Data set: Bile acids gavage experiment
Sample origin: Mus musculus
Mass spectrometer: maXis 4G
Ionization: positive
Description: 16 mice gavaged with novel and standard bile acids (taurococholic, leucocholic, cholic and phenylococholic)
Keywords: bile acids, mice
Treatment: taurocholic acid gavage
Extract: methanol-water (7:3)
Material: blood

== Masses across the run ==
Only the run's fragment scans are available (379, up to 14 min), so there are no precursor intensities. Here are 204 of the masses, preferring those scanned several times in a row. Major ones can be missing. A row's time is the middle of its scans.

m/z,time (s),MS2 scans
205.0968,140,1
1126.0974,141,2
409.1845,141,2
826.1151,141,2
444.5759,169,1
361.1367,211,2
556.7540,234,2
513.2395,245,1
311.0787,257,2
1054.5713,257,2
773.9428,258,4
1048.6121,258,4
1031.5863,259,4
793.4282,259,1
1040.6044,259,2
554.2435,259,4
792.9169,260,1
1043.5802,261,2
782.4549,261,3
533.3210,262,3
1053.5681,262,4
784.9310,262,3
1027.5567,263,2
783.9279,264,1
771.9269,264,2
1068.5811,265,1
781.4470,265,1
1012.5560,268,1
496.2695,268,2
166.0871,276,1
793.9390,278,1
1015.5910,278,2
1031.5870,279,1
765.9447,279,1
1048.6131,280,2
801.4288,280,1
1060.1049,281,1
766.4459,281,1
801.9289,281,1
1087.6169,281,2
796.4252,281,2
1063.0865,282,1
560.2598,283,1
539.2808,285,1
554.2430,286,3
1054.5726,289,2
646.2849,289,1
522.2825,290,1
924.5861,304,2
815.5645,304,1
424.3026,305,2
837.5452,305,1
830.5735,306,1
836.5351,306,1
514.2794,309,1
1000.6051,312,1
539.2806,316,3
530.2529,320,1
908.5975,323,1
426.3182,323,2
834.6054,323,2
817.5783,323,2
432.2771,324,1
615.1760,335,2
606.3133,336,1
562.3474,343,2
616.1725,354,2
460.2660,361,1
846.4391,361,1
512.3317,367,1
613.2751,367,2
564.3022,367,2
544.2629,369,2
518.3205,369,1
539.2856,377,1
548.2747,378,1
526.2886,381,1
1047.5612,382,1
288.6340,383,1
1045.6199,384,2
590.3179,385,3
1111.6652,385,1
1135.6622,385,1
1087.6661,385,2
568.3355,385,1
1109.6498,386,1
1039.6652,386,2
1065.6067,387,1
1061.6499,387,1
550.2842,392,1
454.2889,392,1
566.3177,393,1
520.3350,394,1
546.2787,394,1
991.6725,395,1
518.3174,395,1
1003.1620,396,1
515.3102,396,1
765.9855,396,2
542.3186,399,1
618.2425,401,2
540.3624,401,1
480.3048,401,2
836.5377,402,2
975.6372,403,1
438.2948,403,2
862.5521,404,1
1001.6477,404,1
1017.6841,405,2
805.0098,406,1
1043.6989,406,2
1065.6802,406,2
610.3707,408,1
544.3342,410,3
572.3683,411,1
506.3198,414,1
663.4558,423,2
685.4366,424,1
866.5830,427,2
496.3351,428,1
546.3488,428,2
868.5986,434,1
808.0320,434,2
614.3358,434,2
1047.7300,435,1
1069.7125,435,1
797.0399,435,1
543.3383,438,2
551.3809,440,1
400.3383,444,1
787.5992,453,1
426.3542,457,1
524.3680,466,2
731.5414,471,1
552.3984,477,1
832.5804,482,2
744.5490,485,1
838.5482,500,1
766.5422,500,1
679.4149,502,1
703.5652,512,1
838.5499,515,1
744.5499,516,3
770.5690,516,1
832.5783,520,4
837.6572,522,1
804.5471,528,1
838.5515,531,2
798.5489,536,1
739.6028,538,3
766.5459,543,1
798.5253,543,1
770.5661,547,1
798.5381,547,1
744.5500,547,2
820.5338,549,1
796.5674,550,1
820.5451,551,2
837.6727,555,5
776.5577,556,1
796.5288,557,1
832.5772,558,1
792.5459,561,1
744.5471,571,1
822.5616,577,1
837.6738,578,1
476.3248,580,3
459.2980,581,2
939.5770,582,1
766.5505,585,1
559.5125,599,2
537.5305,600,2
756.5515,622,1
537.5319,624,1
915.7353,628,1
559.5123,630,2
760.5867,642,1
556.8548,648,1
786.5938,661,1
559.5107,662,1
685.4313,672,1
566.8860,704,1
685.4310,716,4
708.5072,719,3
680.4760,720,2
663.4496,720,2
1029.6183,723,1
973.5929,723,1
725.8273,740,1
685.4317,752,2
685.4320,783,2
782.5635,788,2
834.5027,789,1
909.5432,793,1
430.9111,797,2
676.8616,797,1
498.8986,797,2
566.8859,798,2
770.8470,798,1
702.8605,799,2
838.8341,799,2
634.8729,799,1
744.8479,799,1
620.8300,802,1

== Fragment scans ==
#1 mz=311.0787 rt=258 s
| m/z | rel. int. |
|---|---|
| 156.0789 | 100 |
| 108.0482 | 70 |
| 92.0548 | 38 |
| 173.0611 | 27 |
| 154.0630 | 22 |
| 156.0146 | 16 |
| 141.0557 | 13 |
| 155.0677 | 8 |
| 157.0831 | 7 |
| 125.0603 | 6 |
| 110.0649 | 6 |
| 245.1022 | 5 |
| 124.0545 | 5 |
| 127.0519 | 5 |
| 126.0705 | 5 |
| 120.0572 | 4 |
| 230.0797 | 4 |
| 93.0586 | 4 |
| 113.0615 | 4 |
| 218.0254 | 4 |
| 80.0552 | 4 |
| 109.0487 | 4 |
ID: [M+H]+ of C12H14N4O4S; best candidate, uncertain: Sulfadimethoxine, COc1cc(NS(=O)(=O)c2ccc(N)cc2)nc(OC)n1. (p = 0.63). Likely class: Benzene and substituted derivatives. This scan alone may not settle the call.
Possible structures for C12H14N4O4S [M+H]+ (probability): Sulfadimethoxine, COc1cc(NS(=O)(=O)c2ccc(N)cc2)nc(OC)n1: 0.63; Sulfadoxine, COc1ncnc(NS(=O)(=O)c2ccc(N)cc2)c1OC: 0.16; sulphamoprine, COc1cc(OC)nc(NS(=O)(=O)c2ccc(N)cc2)n1: 0.09; something else: 0.12
Annotated peaks: 108.0482 C3H10NOS+; 125.0603 C7H9O2+ (C5H6N4O2S lost); 141.0557 C7H9O3+ (C5H6N4OS lost); 154.0630 C8H10O3+•

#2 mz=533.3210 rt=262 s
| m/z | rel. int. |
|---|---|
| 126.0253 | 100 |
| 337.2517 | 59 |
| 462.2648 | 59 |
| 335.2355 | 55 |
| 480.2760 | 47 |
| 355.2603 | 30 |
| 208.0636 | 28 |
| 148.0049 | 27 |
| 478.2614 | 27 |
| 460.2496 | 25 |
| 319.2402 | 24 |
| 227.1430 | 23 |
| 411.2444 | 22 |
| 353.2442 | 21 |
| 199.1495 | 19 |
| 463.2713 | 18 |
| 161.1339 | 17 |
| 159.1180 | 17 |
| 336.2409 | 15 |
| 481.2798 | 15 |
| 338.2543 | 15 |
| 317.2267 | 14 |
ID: Ion C26H49N2O7S+, likely [M+NH4]+ of C26H45NO7S; structure open. (p = 0.95). Likely class: Steroids and steroid derivatives.
Possible structures for C26H45NO7S [M+NH4]+ (probability): taurohyocholic acid, CC(CCC(=O)NCCS(=O)(=O)O)C1CCC2C3C(O)C(O)C4CC(O)CCC4(C)C3CCC12C: 0.20; CC(CCC(=O)NCCS(=O)(=O)O)C1CCC2C3(O)CCC4CC(O)CCC4(C)C3CC(O)C12C: 0.07; Taurocholic acid, CC(CCC(=O)NCCS(=O)(=O)O)C1CCC2C3C(O)CC4CC(O)CCC4(C)C3CC(O)C12C: 0.06; CC(CCC(=O)NCCS(=O)(=O)O)C1CCC2(O)C3C(O)CC4CC(O)CCC4(C)C3CCC12C: 0.04; something else: 0.63
Annotated peaks: 126.0253 C5H6N2S+•; 159.1180 C12H15+; 208.0636 C7H14NO4S+; 227.1430 C16H19O+; 317.2267 C16H33N2O2S+; 335.2355 C16H35N2O3S+ (C10H14O4 lost); 353.2442 C19H33N2O4+ (C7H16O3S lost); 355.2603 C19H35N2O4+ (C7H14O3S lost); 411.2444 C22H37NO4S+•; 460.2496 C23H40O7S+•; 463.2713 C23H43O7S+ (C3H6N2 lost)

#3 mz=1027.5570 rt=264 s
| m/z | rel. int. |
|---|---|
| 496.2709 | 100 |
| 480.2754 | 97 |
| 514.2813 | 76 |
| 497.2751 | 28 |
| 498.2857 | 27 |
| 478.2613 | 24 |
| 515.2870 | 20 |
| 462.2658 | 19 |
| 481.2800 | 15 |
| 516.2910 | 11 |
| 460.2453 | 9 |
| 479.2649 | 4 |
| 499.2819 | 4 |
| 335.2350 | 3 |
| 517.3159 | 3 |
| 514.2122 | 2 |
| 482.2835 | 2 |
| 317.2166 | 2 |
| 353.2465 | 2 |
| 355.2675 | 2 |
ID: C26H43NO7S, [2M+H]+: CC(C=CC(=O)NCCS(=O)(=O)O)C1CCC2C3C(O)C(O)C4CC(O)CCC4(C)C3CCC12C or an isomer (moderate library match). The spectrum does not separate it from CC(CCC(=O)NCCS(=O)(=O)O)C1CCC2C3C(O)CC4CC(=O)CCC4(C)C3CC(O)C12C.
Annotated peaks: 353.2465 C16H37N2O4S+

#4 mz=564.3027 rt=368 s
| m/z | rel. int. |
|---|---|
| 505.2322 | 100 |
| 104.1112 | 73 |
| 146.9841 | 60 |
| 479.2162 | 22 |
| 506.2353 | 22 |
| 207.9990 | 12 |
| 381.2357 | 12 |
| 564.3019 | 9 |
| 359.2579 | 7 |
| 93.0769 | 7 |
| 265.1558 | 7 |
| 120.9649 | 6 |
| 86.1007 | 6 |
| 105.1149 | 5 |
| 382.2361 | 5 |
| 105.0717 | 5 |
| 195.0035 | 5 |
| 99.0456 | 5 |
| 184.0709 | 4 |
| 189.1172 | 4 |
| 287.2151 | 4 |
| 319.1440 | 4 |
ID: Probably LPC 20:5, C28H48NO7P, as [M+Na]+. (p = 0.70).
Annotated peaks: 146.9841 C4H4O4P+; 195.0035 C3H9NaO6P+; 207.9990 C3H8NNaO6P+; 319.1440 C16H25NaO3P+; 359.2579 C23H35O3+; 479.2162 C23H37NaO7P+ (C5H11N lost); 505.2322 C25H39NaO7P+ (C3H9N lost); 564.3019 C28H48NNaO7P+ (precursor)

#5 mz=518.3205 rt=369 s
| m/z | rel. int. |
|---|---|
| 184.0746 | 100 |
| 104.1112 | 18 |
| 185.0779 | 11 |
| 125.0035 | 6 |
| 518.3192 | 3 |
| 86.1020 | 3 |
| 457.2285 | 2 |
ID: A weak lead: LPC 18:3, C26H48NO7P, [M+H]+. This scan alone may not settle the call. (p = 0.55).
Annotated peaks: 184.0746 C5H15NO4P+; 518.3192 C26H49NO7P+ (precursor)

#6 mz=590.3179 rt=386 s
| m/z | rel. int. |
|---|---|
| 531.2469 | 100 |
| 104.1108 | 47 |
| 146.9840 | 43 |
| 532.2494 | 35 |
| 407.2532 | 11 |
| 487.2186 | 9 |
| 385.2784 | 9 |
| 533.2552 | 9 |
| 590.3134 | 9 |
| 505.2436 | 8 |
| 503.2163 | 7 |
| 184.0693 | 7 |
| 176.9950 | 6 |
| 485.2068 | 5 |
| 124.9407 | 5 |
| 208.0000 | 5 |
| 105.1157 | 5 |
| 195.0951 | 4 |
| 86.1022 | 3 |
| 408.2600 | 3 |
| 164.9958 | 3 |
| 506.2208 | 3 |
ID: Probably LPC 22:6, C30H50NO7P, as [M+Na]+. This scan alone may not settle the call. (p = 0.71).
Annotated peaks: 146.9840 C4H4O4P+; 407.2532 C18H41NaO6P+ (C12H9NO lost); 503.2163 C25H37NaO7P+ (C5H13N lost); 531.2469 C27H41NaO7P+ (C3H9N lost)

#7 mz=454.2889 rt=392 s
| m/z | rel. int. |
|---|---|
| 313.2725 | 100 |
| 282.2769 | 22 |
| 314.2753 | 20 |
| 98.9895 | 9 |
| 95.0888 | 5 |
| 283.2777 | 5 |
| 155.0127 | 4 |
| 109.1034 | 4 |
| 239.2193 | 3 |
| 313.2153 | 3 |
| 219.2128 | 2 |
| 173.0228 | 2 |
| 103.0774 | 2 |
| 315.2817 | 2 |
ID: [M+H]+ of LPE 16:0, C21H44NO7P (rule-based lipid annotation).

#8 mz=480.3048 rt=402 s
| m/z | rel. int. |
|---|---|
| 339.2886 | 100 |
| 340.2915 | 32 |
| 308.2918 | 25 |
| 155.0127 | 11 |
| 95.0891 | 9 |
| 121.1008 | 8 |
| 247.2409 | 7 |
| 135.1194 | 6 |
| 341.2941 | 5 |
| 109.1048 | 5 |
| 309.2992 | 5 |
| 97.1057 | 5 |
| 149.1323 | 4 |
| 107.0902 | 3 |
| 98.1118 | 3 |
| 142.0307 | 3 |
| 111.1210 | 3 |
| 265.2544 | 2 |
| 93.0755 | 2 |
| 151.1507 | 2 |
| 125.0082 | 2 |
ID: Lipid: LPE 18:1 (C23H46NO7P, [M+H]+).
Annotated peaks: 121.1008 C9H13+; 339.2886 C21H39O3+ (C2H8NO4P lost)

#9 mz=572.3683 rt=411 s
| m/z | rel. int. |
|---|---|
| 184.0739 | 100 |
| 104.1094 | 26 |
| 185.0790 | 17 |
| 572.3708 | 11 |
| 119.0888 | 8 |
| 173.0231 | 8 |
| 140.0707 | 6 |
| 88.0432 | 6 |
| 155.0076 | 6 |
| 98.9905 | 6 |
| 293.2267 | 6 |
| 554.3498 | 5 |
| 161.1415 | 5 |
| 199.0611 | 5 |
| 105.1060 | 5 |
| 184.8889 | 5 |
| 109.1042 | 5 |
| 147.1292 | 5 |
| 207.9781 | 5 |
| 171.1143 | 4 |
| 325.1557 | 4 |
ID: [M+H]+ of LPC 22:4, C30H54NO7P. (p = 0.93).
Annotated peaks: 140.0707 C7H10NO2+; 184.0739 C5H15NO4P+; 293.2267 C22H29+; 325.1557 C17H26O4P+; 572.3708 C30H55NO7P+ (precursor)

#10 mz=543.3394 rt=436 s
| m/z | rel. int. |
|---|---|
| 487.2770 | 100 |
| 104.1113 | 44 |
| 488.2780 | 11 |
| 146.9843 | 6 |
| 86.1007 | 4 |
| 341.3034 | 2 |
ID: Probably LPS 18:0, C24H48NO9P, as [M+NH4]+. Another ion of the same compound would help confirm this. (p = 0.74).
Annotated peaks: 146.9843 C4H4O4P+; 487.2770 C20H44N2O9P+ (C4H8 lost)

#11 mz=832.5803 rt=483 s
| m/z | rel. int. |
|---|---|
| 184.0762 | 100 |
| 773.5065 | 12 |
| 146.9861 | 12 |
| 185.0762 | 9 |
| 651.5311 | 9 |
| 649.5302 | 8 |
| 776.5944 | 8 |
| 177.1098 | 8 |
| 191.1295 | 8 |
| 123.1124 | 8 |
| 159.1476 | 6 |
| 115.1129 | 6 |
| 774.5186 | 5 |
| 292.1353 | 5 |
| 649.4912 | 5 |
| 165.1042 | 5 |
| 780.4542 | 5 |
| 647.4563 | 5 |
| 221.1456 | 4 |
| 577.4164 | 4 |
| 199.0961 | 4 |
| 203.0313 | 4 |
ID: [M+H]+ of PC 40:7, C48H82NO8P. (p = 1.00).
Annotated peaks: 115.1129 C7H15O+; 184.0762 C12H10NO+; 199.0961 C10H15O4+; 203.0313 C4H12O7P+; 649.5302 C40H74O4P+ (C8H9NO4 lost); 651.5311 C36H76O7P+ (C12H7NO lost); 776.5944 C46H83NO6P+ (C2O2 lost)

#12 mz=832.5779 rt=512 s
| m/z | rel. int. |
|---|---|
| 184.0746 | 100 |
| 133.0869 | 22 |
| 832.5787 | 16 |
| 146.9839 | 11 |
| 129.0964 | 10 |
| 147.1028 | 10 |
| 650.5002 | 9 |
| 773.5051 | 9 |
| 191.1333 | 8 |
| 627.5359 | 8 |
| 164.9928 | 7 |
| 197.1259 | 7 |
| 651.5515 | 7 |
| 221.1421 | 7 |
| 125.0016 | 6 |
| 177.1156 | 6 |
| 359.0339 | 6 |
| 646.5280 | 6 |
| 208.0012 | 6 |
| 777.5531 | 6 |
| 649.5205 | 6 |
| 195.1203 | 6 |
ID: Ion C48H83NO8P+, likely [M+H]+ of C48H82NO8P; structure open. (p = 0.93). Likely class: Glycerophospholipids.
Annotated peaks: 146.9839 C4H4O4P+; 184.0746 C5H15NO4P+; 208.0012 C5H7NO6P+; 627.5359 C41H71O4+; 832.5787 C48H83NO8P+ (precursor)

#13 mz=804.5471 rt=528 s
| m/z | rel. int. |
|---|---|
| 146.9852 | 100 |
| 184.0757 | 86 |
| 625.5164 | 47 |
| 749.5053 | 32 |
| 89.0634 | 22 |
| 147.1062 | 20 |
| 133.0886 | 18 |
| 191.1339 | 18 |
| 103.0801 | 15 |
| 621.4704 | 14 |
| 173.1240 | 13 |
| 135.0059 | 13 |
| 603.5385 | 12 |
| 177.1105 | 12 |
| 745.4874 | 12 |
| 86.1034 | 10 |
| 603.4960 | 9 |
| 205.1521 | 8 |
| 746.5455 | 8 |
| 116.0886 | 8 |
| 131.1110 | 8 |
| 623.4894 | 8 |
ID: Probably PC 38:7, C46H78NO8P, as [M+H]+. (p = 0.76).
Annotated peaks: 146.9852 C4H4O4P+; 184.0757 C12H10NO+; 603.4960 C45H63+; 621.4704 C44H61O2+

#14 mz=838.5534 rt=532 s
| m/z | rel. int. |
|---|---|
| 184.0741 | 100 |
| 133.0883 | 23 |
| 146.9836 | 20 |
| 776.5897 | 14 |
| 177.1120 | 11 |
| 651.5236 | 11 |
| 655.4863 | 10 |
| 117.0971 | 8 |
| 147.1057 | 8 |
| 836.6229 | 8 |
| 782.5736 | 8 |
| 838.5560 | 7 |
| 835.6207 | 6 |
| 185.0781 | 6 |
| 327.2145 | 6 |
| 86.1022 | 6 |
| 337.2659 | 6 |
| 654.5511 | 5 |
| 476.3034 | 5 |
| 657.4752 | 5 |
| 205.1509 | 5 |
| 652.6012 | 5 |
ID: Probably PC 38:6;O2, C46H80NO10P, as [M+H]+. (p = 0.76).
Annotated peaks: 146.9836 C4H4O4P+; 184.0741 C5H15NO4P+; 476.3034 C27H42NO6+; 655.4863 C41H68O4P+ (C5H13NO6 lost); 657.4752 C40H65O7+ (C6H16NO3P lost); 782.5736 C44H81NO8P+ (C2O2 lost); 838.5560 C46H81NO10P+ (precursor)

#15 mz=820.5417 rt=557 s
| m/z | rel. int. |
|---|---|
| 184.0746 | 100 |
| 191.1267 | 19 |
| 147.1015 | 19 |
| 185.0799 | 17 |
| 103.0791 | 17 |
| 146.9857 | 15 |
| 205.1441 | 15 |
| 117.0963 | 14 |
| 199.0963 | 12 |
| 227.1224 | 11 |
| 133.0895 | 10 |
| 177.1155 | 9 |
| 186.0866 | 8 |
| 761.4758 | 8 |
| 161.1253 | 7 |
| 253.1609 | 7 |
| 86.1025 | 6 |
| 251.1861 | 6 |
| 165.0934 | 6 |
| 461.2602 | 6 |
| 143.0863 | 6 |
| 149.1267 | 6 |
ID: Probably PC 38:7;O, C46H78NO9P, as [M+H]+. (p = 0.76).
Annotated peaks: 143.0863 C11H11+; 147.1015 C7H15O3+; 184.0746 C5H15NO4P+; 199.0963 C10H15O4+; 205.1441 C10H21O4+; 251.1861 C12H27O5+; 761.4758 C43H70O9P+ (C3H9N lost)

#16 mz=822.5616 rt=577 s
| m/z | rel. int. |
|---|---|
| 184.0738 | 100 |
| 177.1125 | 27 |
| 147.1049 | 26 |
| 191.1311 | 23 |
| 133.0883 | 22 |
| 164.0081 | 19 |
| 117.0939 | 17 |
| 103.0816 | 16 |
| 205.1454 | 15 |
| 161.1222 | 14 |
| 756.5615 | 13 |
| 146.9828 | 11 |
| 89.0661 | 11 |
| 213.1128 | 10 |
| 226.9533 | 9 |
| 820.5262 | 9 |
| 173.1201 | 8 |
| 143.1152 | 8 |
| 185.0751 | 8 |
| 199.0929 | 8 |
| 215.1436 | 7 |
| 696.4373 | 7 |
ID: A weak lead: PC 38:6;O, C46H80NO9P, [M+H]+. This scan alone may not settle the call. (p = 0.69).
Annotated peaks: 147.1049 C10H13N+•; 184.0738 C5H15NO4P+; 191.1311 C12H17NO+•; 213.1128 C11H17O4+; 215.1436 C15H19O+

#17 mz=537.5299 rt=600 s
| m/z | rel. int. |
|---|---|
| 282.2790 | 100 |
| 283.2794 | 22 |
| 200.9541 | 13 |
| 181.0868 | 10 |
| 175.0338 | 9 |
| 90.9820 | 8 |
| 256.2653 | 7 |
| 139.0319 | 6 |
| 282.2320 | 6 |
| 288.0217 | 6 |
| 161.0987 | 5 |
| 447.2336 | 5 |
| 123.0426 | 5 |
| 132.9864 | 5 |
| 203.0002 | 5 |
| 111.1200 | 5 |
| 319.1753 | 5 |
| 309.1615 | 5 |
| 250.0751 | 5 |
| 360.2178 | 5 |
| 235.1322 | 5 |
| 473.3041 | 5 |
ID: Tentatively N-[2-(hexadecanoylamino)ethyl]hexadecanamide, CCCCCCCCCCCCCCCC(=O)NCCNC(=O)CCCCCCCCCCCCCCC or a related isomer (C34H68N2O2, [M+H]+). (p = 0.59). Likely class: Fatty Acyls. This scan alone may not settle the call.
Annotated peaks: 282.2790 C18H36NO+

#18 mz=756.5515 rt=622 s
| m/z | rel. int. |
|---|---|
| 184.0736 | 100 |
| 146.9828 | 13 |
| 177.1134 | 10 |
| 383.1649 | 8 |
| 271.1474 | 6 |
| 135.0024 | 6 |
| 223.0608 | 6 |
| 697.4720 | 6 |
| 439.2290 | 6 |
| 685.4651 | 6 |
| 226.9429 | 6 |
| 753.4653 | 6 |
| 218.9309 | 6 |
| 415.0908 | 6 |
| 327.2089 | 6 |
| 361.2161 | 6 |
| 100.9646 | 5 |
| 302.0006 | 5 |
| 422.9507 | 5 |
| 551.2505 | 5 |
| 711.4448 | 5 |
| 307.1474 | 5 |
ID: Probably PC 34:3, C42H78NO8P, as [M+H]+. This scan alone may not settle the call. (p = 0.79).
Annotated peaks: 184.0736 C5H15NO4P+; 223.0608 C11H11O5+; 271.1474 C21H19+; 327.2089 C18H32O3P+; 361.2161 C25H29O2+

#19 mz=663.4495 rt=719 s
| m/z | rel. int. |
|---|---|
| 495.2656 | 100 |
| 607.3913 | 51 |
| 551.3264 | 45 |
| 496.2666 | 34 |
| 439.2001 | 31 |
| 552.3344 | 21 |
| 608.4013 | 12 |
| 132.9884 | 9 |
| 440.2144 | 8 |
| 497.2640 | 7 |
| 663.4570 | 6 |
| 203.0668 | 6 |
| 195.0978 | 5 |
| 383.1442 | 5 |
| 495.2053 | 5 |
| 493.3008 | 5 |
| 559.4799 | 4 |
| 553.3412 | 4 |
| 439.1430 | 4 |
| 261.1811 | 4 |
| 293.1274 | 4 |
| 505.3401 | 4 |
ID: Level 2: Tris(2,4-di-tert-butylphenyl)phosphate | C42H63O4P | [M+H]+ | CC(C)(C)c1ccc(OP(=O)(Oc2ccc(C(C)(C)C)cc2C(C)(C)C)Oc2ccc(C(C)(C)C)cc2C(C)(C)C)c(C(C)(C)C)c1. (Organic phosphoric acids and derivatives).
Annotated peaks: 495.2656 C30H40O4P+ (C12H24 lost); 607.3913 C38H56O4P+ (C4H8 lost); 608.4013 C38H57O4P+•; 663.4570 C42H64O4P+ (precursor)

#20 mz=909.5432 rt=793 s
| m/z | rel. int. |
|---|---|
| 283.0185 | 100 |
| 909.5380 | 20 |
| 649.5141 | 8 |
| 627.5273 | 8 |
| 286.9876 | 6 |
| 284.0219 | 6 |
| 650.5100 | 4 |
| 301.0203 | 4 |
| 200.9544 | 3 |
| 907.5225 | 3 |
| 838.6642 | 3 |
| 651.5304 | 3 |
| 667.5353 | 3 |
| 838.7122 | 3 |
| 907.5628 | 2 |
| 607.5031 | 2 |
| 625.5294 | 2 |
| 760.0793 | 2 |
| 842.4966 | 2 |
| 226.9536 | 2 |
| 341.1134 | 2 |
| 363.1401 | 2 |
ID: A weak lead: PI 38:4, C47H83O13P, [M+Na]+. (p = 0.51).
Annotated peaks: 283.0185 C6H13NaO9P+; 909.5380 C47H83NaO13P+ (precursor)

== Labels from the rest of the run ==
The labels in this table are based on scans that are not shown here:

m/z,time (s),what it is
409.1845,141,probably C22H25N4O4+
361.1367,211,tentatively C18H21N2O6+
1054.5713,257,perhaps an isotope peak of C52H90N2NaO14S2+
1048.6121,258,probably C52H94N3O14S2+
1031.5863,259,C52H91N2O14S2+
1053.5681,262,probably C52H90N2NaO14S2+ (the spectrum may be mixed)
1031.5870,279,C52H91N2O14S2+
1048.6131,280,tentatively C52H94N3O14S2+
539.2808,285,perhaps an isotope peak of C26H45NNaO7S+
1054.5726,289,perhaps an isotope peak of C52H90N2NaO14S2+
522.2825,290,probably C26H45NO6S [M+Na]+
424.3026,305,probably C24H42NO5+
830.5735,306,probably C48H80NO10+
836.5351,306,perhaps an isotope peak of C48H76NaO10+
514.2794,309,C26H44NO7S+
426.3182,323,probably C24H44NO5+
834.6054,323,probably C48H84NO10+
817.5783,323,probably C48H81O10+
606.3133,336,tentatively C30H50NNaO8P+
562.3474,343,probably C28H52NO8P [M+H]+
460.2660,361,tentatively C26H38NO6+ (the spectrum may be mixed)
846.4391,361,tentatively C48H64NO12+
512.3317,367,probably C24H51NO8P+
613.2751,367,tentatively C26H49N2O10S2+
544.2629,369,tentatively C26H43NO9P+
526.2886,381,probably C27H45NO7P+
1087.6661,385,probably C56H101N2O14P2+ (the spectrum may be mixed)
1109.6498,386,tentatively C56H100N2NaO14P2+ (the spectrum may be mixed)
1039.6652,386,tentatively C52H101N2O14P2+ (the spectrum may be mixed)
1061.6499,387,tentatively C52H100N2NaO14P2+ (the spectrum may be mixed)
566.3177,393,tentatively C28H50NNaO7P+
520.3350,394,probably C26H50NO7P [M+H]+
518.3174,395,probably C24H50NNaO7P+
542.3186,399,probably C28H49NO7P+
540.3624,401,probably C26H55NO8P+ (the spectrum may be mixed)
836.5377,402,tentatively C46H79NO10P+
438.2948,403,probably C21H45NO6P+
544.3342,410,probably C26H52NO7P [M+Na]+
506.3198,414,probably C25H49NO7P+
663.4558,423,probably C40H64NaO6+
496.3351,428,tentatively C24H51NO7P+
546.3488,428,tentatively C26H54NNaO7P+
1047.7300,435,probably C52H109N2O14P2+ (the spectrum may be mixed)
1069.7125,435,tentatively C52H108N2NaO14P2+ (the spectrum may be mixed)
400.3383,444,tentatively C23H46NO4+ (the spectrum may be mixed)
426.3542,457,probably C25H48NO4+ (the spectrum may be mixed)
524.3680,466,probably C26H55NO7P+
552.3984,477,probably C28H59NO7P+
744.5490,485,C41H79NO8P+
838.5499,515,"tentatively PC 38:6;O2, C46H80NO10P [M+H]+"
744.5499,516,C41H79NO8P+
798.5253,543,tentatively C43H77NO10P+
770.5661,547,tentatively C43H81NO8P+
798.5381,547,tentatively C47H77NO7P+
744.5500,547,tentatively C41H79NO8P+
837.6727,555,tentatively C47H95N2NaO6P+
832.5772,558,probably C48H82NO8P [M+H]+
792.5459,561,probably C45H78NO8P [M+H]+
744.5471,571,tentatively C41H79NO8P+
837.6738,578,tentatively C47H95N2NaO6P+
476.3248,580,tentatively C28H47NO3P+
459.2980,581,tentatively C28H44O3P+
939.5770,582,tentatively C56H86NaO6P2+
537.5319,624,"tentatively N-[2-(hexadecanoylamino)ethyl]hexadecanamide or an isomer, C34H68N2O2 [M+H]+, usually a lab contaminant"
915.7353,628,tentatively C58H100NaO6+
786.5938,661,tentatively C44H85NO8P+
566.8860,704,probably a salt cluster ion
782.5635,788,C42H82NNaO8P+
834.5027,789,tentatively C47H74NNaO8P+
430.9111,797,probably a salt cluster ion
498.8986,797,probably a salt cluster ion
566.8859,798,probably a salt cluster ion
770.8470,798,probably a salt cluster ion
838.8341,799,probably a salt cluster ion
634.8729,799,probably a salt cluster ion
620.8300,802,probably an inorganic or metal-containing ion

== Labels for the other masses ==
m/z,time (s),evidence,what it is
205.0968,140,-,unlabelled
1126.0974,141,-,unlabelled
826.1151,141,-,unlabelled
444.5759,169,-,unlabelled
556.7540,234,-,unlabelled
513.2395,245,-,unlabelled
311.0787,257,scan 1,"tentatively Sulfadimethoxine, C12H14N4O4S [M+H]+, often an added standard"
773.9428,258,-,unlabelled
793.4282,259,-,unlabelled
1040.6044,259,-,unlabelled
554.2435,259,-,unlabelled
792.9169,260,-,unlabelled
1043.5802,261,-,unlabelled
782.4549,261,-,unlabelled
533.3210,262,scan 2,probably C26H45NO7S [M+NH4]+
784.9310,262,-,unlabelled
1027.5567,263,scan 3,"tentatively CC(C=CC(=O)NCCS(=O)(=O)O)C1CCC2C3C(O)C(O)C4CC(O)CCC4(C)C3CCC12C or an isomer, C26H43NO7S [2M+H]+"
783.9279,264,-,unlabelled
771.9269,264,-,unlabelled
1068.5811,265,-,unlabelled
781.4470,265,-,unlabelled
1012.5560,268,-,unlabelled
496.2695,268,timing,probably [M+H-H2O]+ of the molecule that gives 1027.5567 (C26H43NO7S)
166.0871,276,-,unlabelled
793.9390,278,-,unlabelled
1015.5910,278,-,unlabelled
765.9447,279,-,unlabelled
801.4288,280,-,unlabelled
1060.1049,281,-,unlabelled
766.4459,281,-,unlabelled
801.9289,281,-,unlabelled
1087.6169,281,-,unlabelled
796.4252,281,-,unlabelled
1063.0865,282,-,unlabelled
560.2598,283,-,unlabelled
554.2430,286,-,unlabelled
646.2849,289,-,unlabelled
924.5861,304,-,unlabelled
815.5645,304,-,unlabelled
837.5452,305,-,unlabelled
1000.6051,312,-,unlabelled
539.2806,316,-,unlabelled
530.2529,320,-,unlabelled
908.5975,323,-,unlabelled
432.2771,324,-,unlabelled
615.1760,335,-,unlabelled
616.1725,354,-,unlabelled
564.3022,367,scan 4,"likely LPC 20:5, C28H48NO7P [M+Na]+"
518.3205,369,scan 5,"tentatively LPC 18:3, C26H48NO7P [M+H]+"
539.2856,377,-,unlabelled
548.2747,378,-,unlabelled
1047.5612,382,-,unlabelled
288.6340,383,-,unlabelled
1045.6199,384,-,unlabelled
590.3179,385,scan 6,"likely LPC 22:6, C30H50NO7P [M+Na]+"
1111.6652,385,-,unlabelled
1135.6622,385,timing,probably [2M+H]+ of the molecule that gives 590.3179 (likely LPC 22:6)
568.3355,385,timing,probably [M+H]+ of the molecule that gives 590.3179 (likely LPC 22:6)
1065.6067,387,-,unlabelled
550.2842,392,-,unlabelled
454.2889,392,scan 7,"LPE 16:0, C21H44NO7P [M+H]+"
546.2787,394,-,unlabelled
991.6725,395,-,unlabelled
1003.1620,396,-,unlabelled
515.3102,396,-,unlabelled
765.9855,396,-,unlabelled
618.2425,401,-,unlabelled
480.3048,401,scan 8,"LPE 18:1, C23H46NO7P [M+H]+"
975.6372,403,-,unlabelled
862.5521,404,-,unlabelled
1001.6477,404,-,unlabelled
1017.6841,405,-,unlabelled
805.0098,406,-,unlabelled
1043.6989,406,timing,probably [2M+H]+ of the molecule that gives 544.3342 (C26H52NO7P)
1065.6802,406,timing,probably [2M+Na]+ of the molecule that gives 544.3342 (C26H52NO7P)
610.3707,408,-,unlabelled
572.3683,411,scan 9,"LPC 22:4, C30H54NO7P [M+H]+"
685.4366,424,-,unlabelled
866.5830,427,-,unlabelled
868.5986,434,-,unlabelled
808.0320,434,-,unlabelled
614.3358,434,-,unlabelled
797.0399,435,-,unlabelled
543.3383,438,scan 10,"likely LPS 18:0, C24H48NO9P [M+NH4]+"
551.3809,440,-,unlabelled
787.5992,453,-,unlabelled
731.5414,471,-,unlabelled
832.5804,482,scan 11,"PC 40:7, C48H82NO8P [M+H]+"
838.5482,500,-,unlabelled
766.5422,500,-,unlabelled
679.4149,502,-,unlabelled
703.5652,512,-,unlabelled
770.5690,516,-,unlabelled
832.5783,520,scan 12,probably C48H82NO8P [M+H]+
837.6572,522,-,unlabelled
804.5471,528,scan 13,"likely PC 38:7, C46H78NO8P [M+H]+"
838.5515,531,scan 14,"likely PC 38:6;O2, C46H80NO10P [M+H]+"
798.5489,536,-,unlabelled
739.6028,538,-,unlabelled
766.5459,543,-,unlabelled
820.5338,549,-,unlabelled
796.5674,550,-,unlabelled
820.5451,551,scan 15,"likely PC 38:7;O, C46H78NO9P [M+H]+"
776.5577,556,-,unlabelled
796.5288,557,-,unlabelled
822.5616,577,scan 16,"tentatively PC 38:6;O, C46H80NO9P [M+H]+"
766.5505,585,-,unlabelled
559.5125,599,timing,"probably [M+Na]+ of the molecule that gives 537.5305 (tentatively N-[2-(hexadecanoylamino)ethyl]hexadecanamide or an isomer), usually a lab contaminant"
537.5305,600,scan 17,"tentatively N-[2-(hexadecanoylamino)ethyl]hexadecanamide or an isomer, C34H68N2O2 [M+H]+, usually a lab contaminant"
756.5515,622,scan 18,"likely PC 34:3, C42H78NO8P [M+H]+"
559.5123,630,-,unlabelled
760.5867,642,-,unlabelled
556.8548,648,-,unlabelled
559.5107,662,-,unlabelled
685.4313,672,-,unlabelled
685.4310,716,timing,"probably [M+Na]+ of the molecule that gives 663.4496 (putatively Tris(2,4-di-tert-butylphenyl)phosphate), usually a lab contaminant"
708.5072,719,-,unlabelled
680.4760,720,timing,"probably [M+NH4]+ of the molecule that gives 663.4496 (putatively Tris(2,4-di-tert-butylphenyl)phosphate), usually a lab contaminant"
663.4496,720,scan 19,"putatively Tris(2,4-di-tert-butylphenyl)phosphate, C42H63O4P [M+H]+, usually a lab contaminant"
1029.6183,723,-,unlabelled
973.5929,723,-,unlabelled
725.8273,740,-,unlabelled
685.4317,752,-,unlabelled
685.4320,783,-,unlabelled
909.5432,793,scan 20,"tentatively PI 38:4, C47H83O13P [M+Na]+"
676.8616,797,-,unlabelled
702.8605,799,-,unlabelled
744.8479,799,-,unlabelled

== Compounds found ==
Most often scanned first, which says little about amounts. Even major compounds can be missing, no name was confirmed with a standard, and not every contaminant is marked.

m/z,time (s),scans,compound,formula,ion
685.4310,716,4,"putatively Tris(2,4-di-tert-butylphenyl)phosphate, usually a lab contaminant",C42H63O4P,probably [M+Na]+
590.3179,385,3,likely LPC 22:6,C30H50NO7P,[M+Na]+
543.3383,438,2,likely LPS 18:0,C24H48NO9P,[M+NH4]+
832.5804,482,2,PC 40:7,C48H82NO8P,[M+H]+
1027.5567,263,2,tentatively CC(C=CC(=O)NCCS(=O)(=O)O)C1CCC2C3C(O)C(O)C4CC(O)CCC4(C)C3CCC12C or an isomer,C26H43NO7S,[2M+H]+
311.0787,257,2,"tentatively Sulfadimethoxine, often an added standard",C12H14N4O4S,[M+H]+
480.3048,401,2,LPE 18:1,C23H46NO7P,[M+H]+
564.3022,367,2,likely LPC 20:5,C28H48NO7P,[M+Na]+
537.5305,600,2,"tentatively N-[2-(hexadecanoylamino)ethyl]hexadecanamide or an isomer, usually a lab contaminant",C34H68N2O2,[M+H]+
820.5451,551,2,likely PC 38:7;O,C46H78NO9P,[M+H]+
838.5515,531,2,likely PC 38:6;O2,C46H80NO10P,[M+H]+
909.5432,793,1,tentatively PI 38:4,C47H83O13P,[M+Na]+
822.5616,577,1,tentatively PC 38:6;O,C46H80NO9P,[M+H]+
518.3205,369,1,tentatively LPC 18:3,C26H48NO7P,[M+H]+
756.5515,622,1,likely PC 34:3,C42H78NO8P,[M+H]+
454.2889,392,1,LPE 16:0,C21H44NO7P,[M+H]+
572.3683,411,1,LPC 22:4,C30H54NO7P,[M+H]+
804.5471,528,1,likely PC 38:7,C46H78NO8P,[M+H]+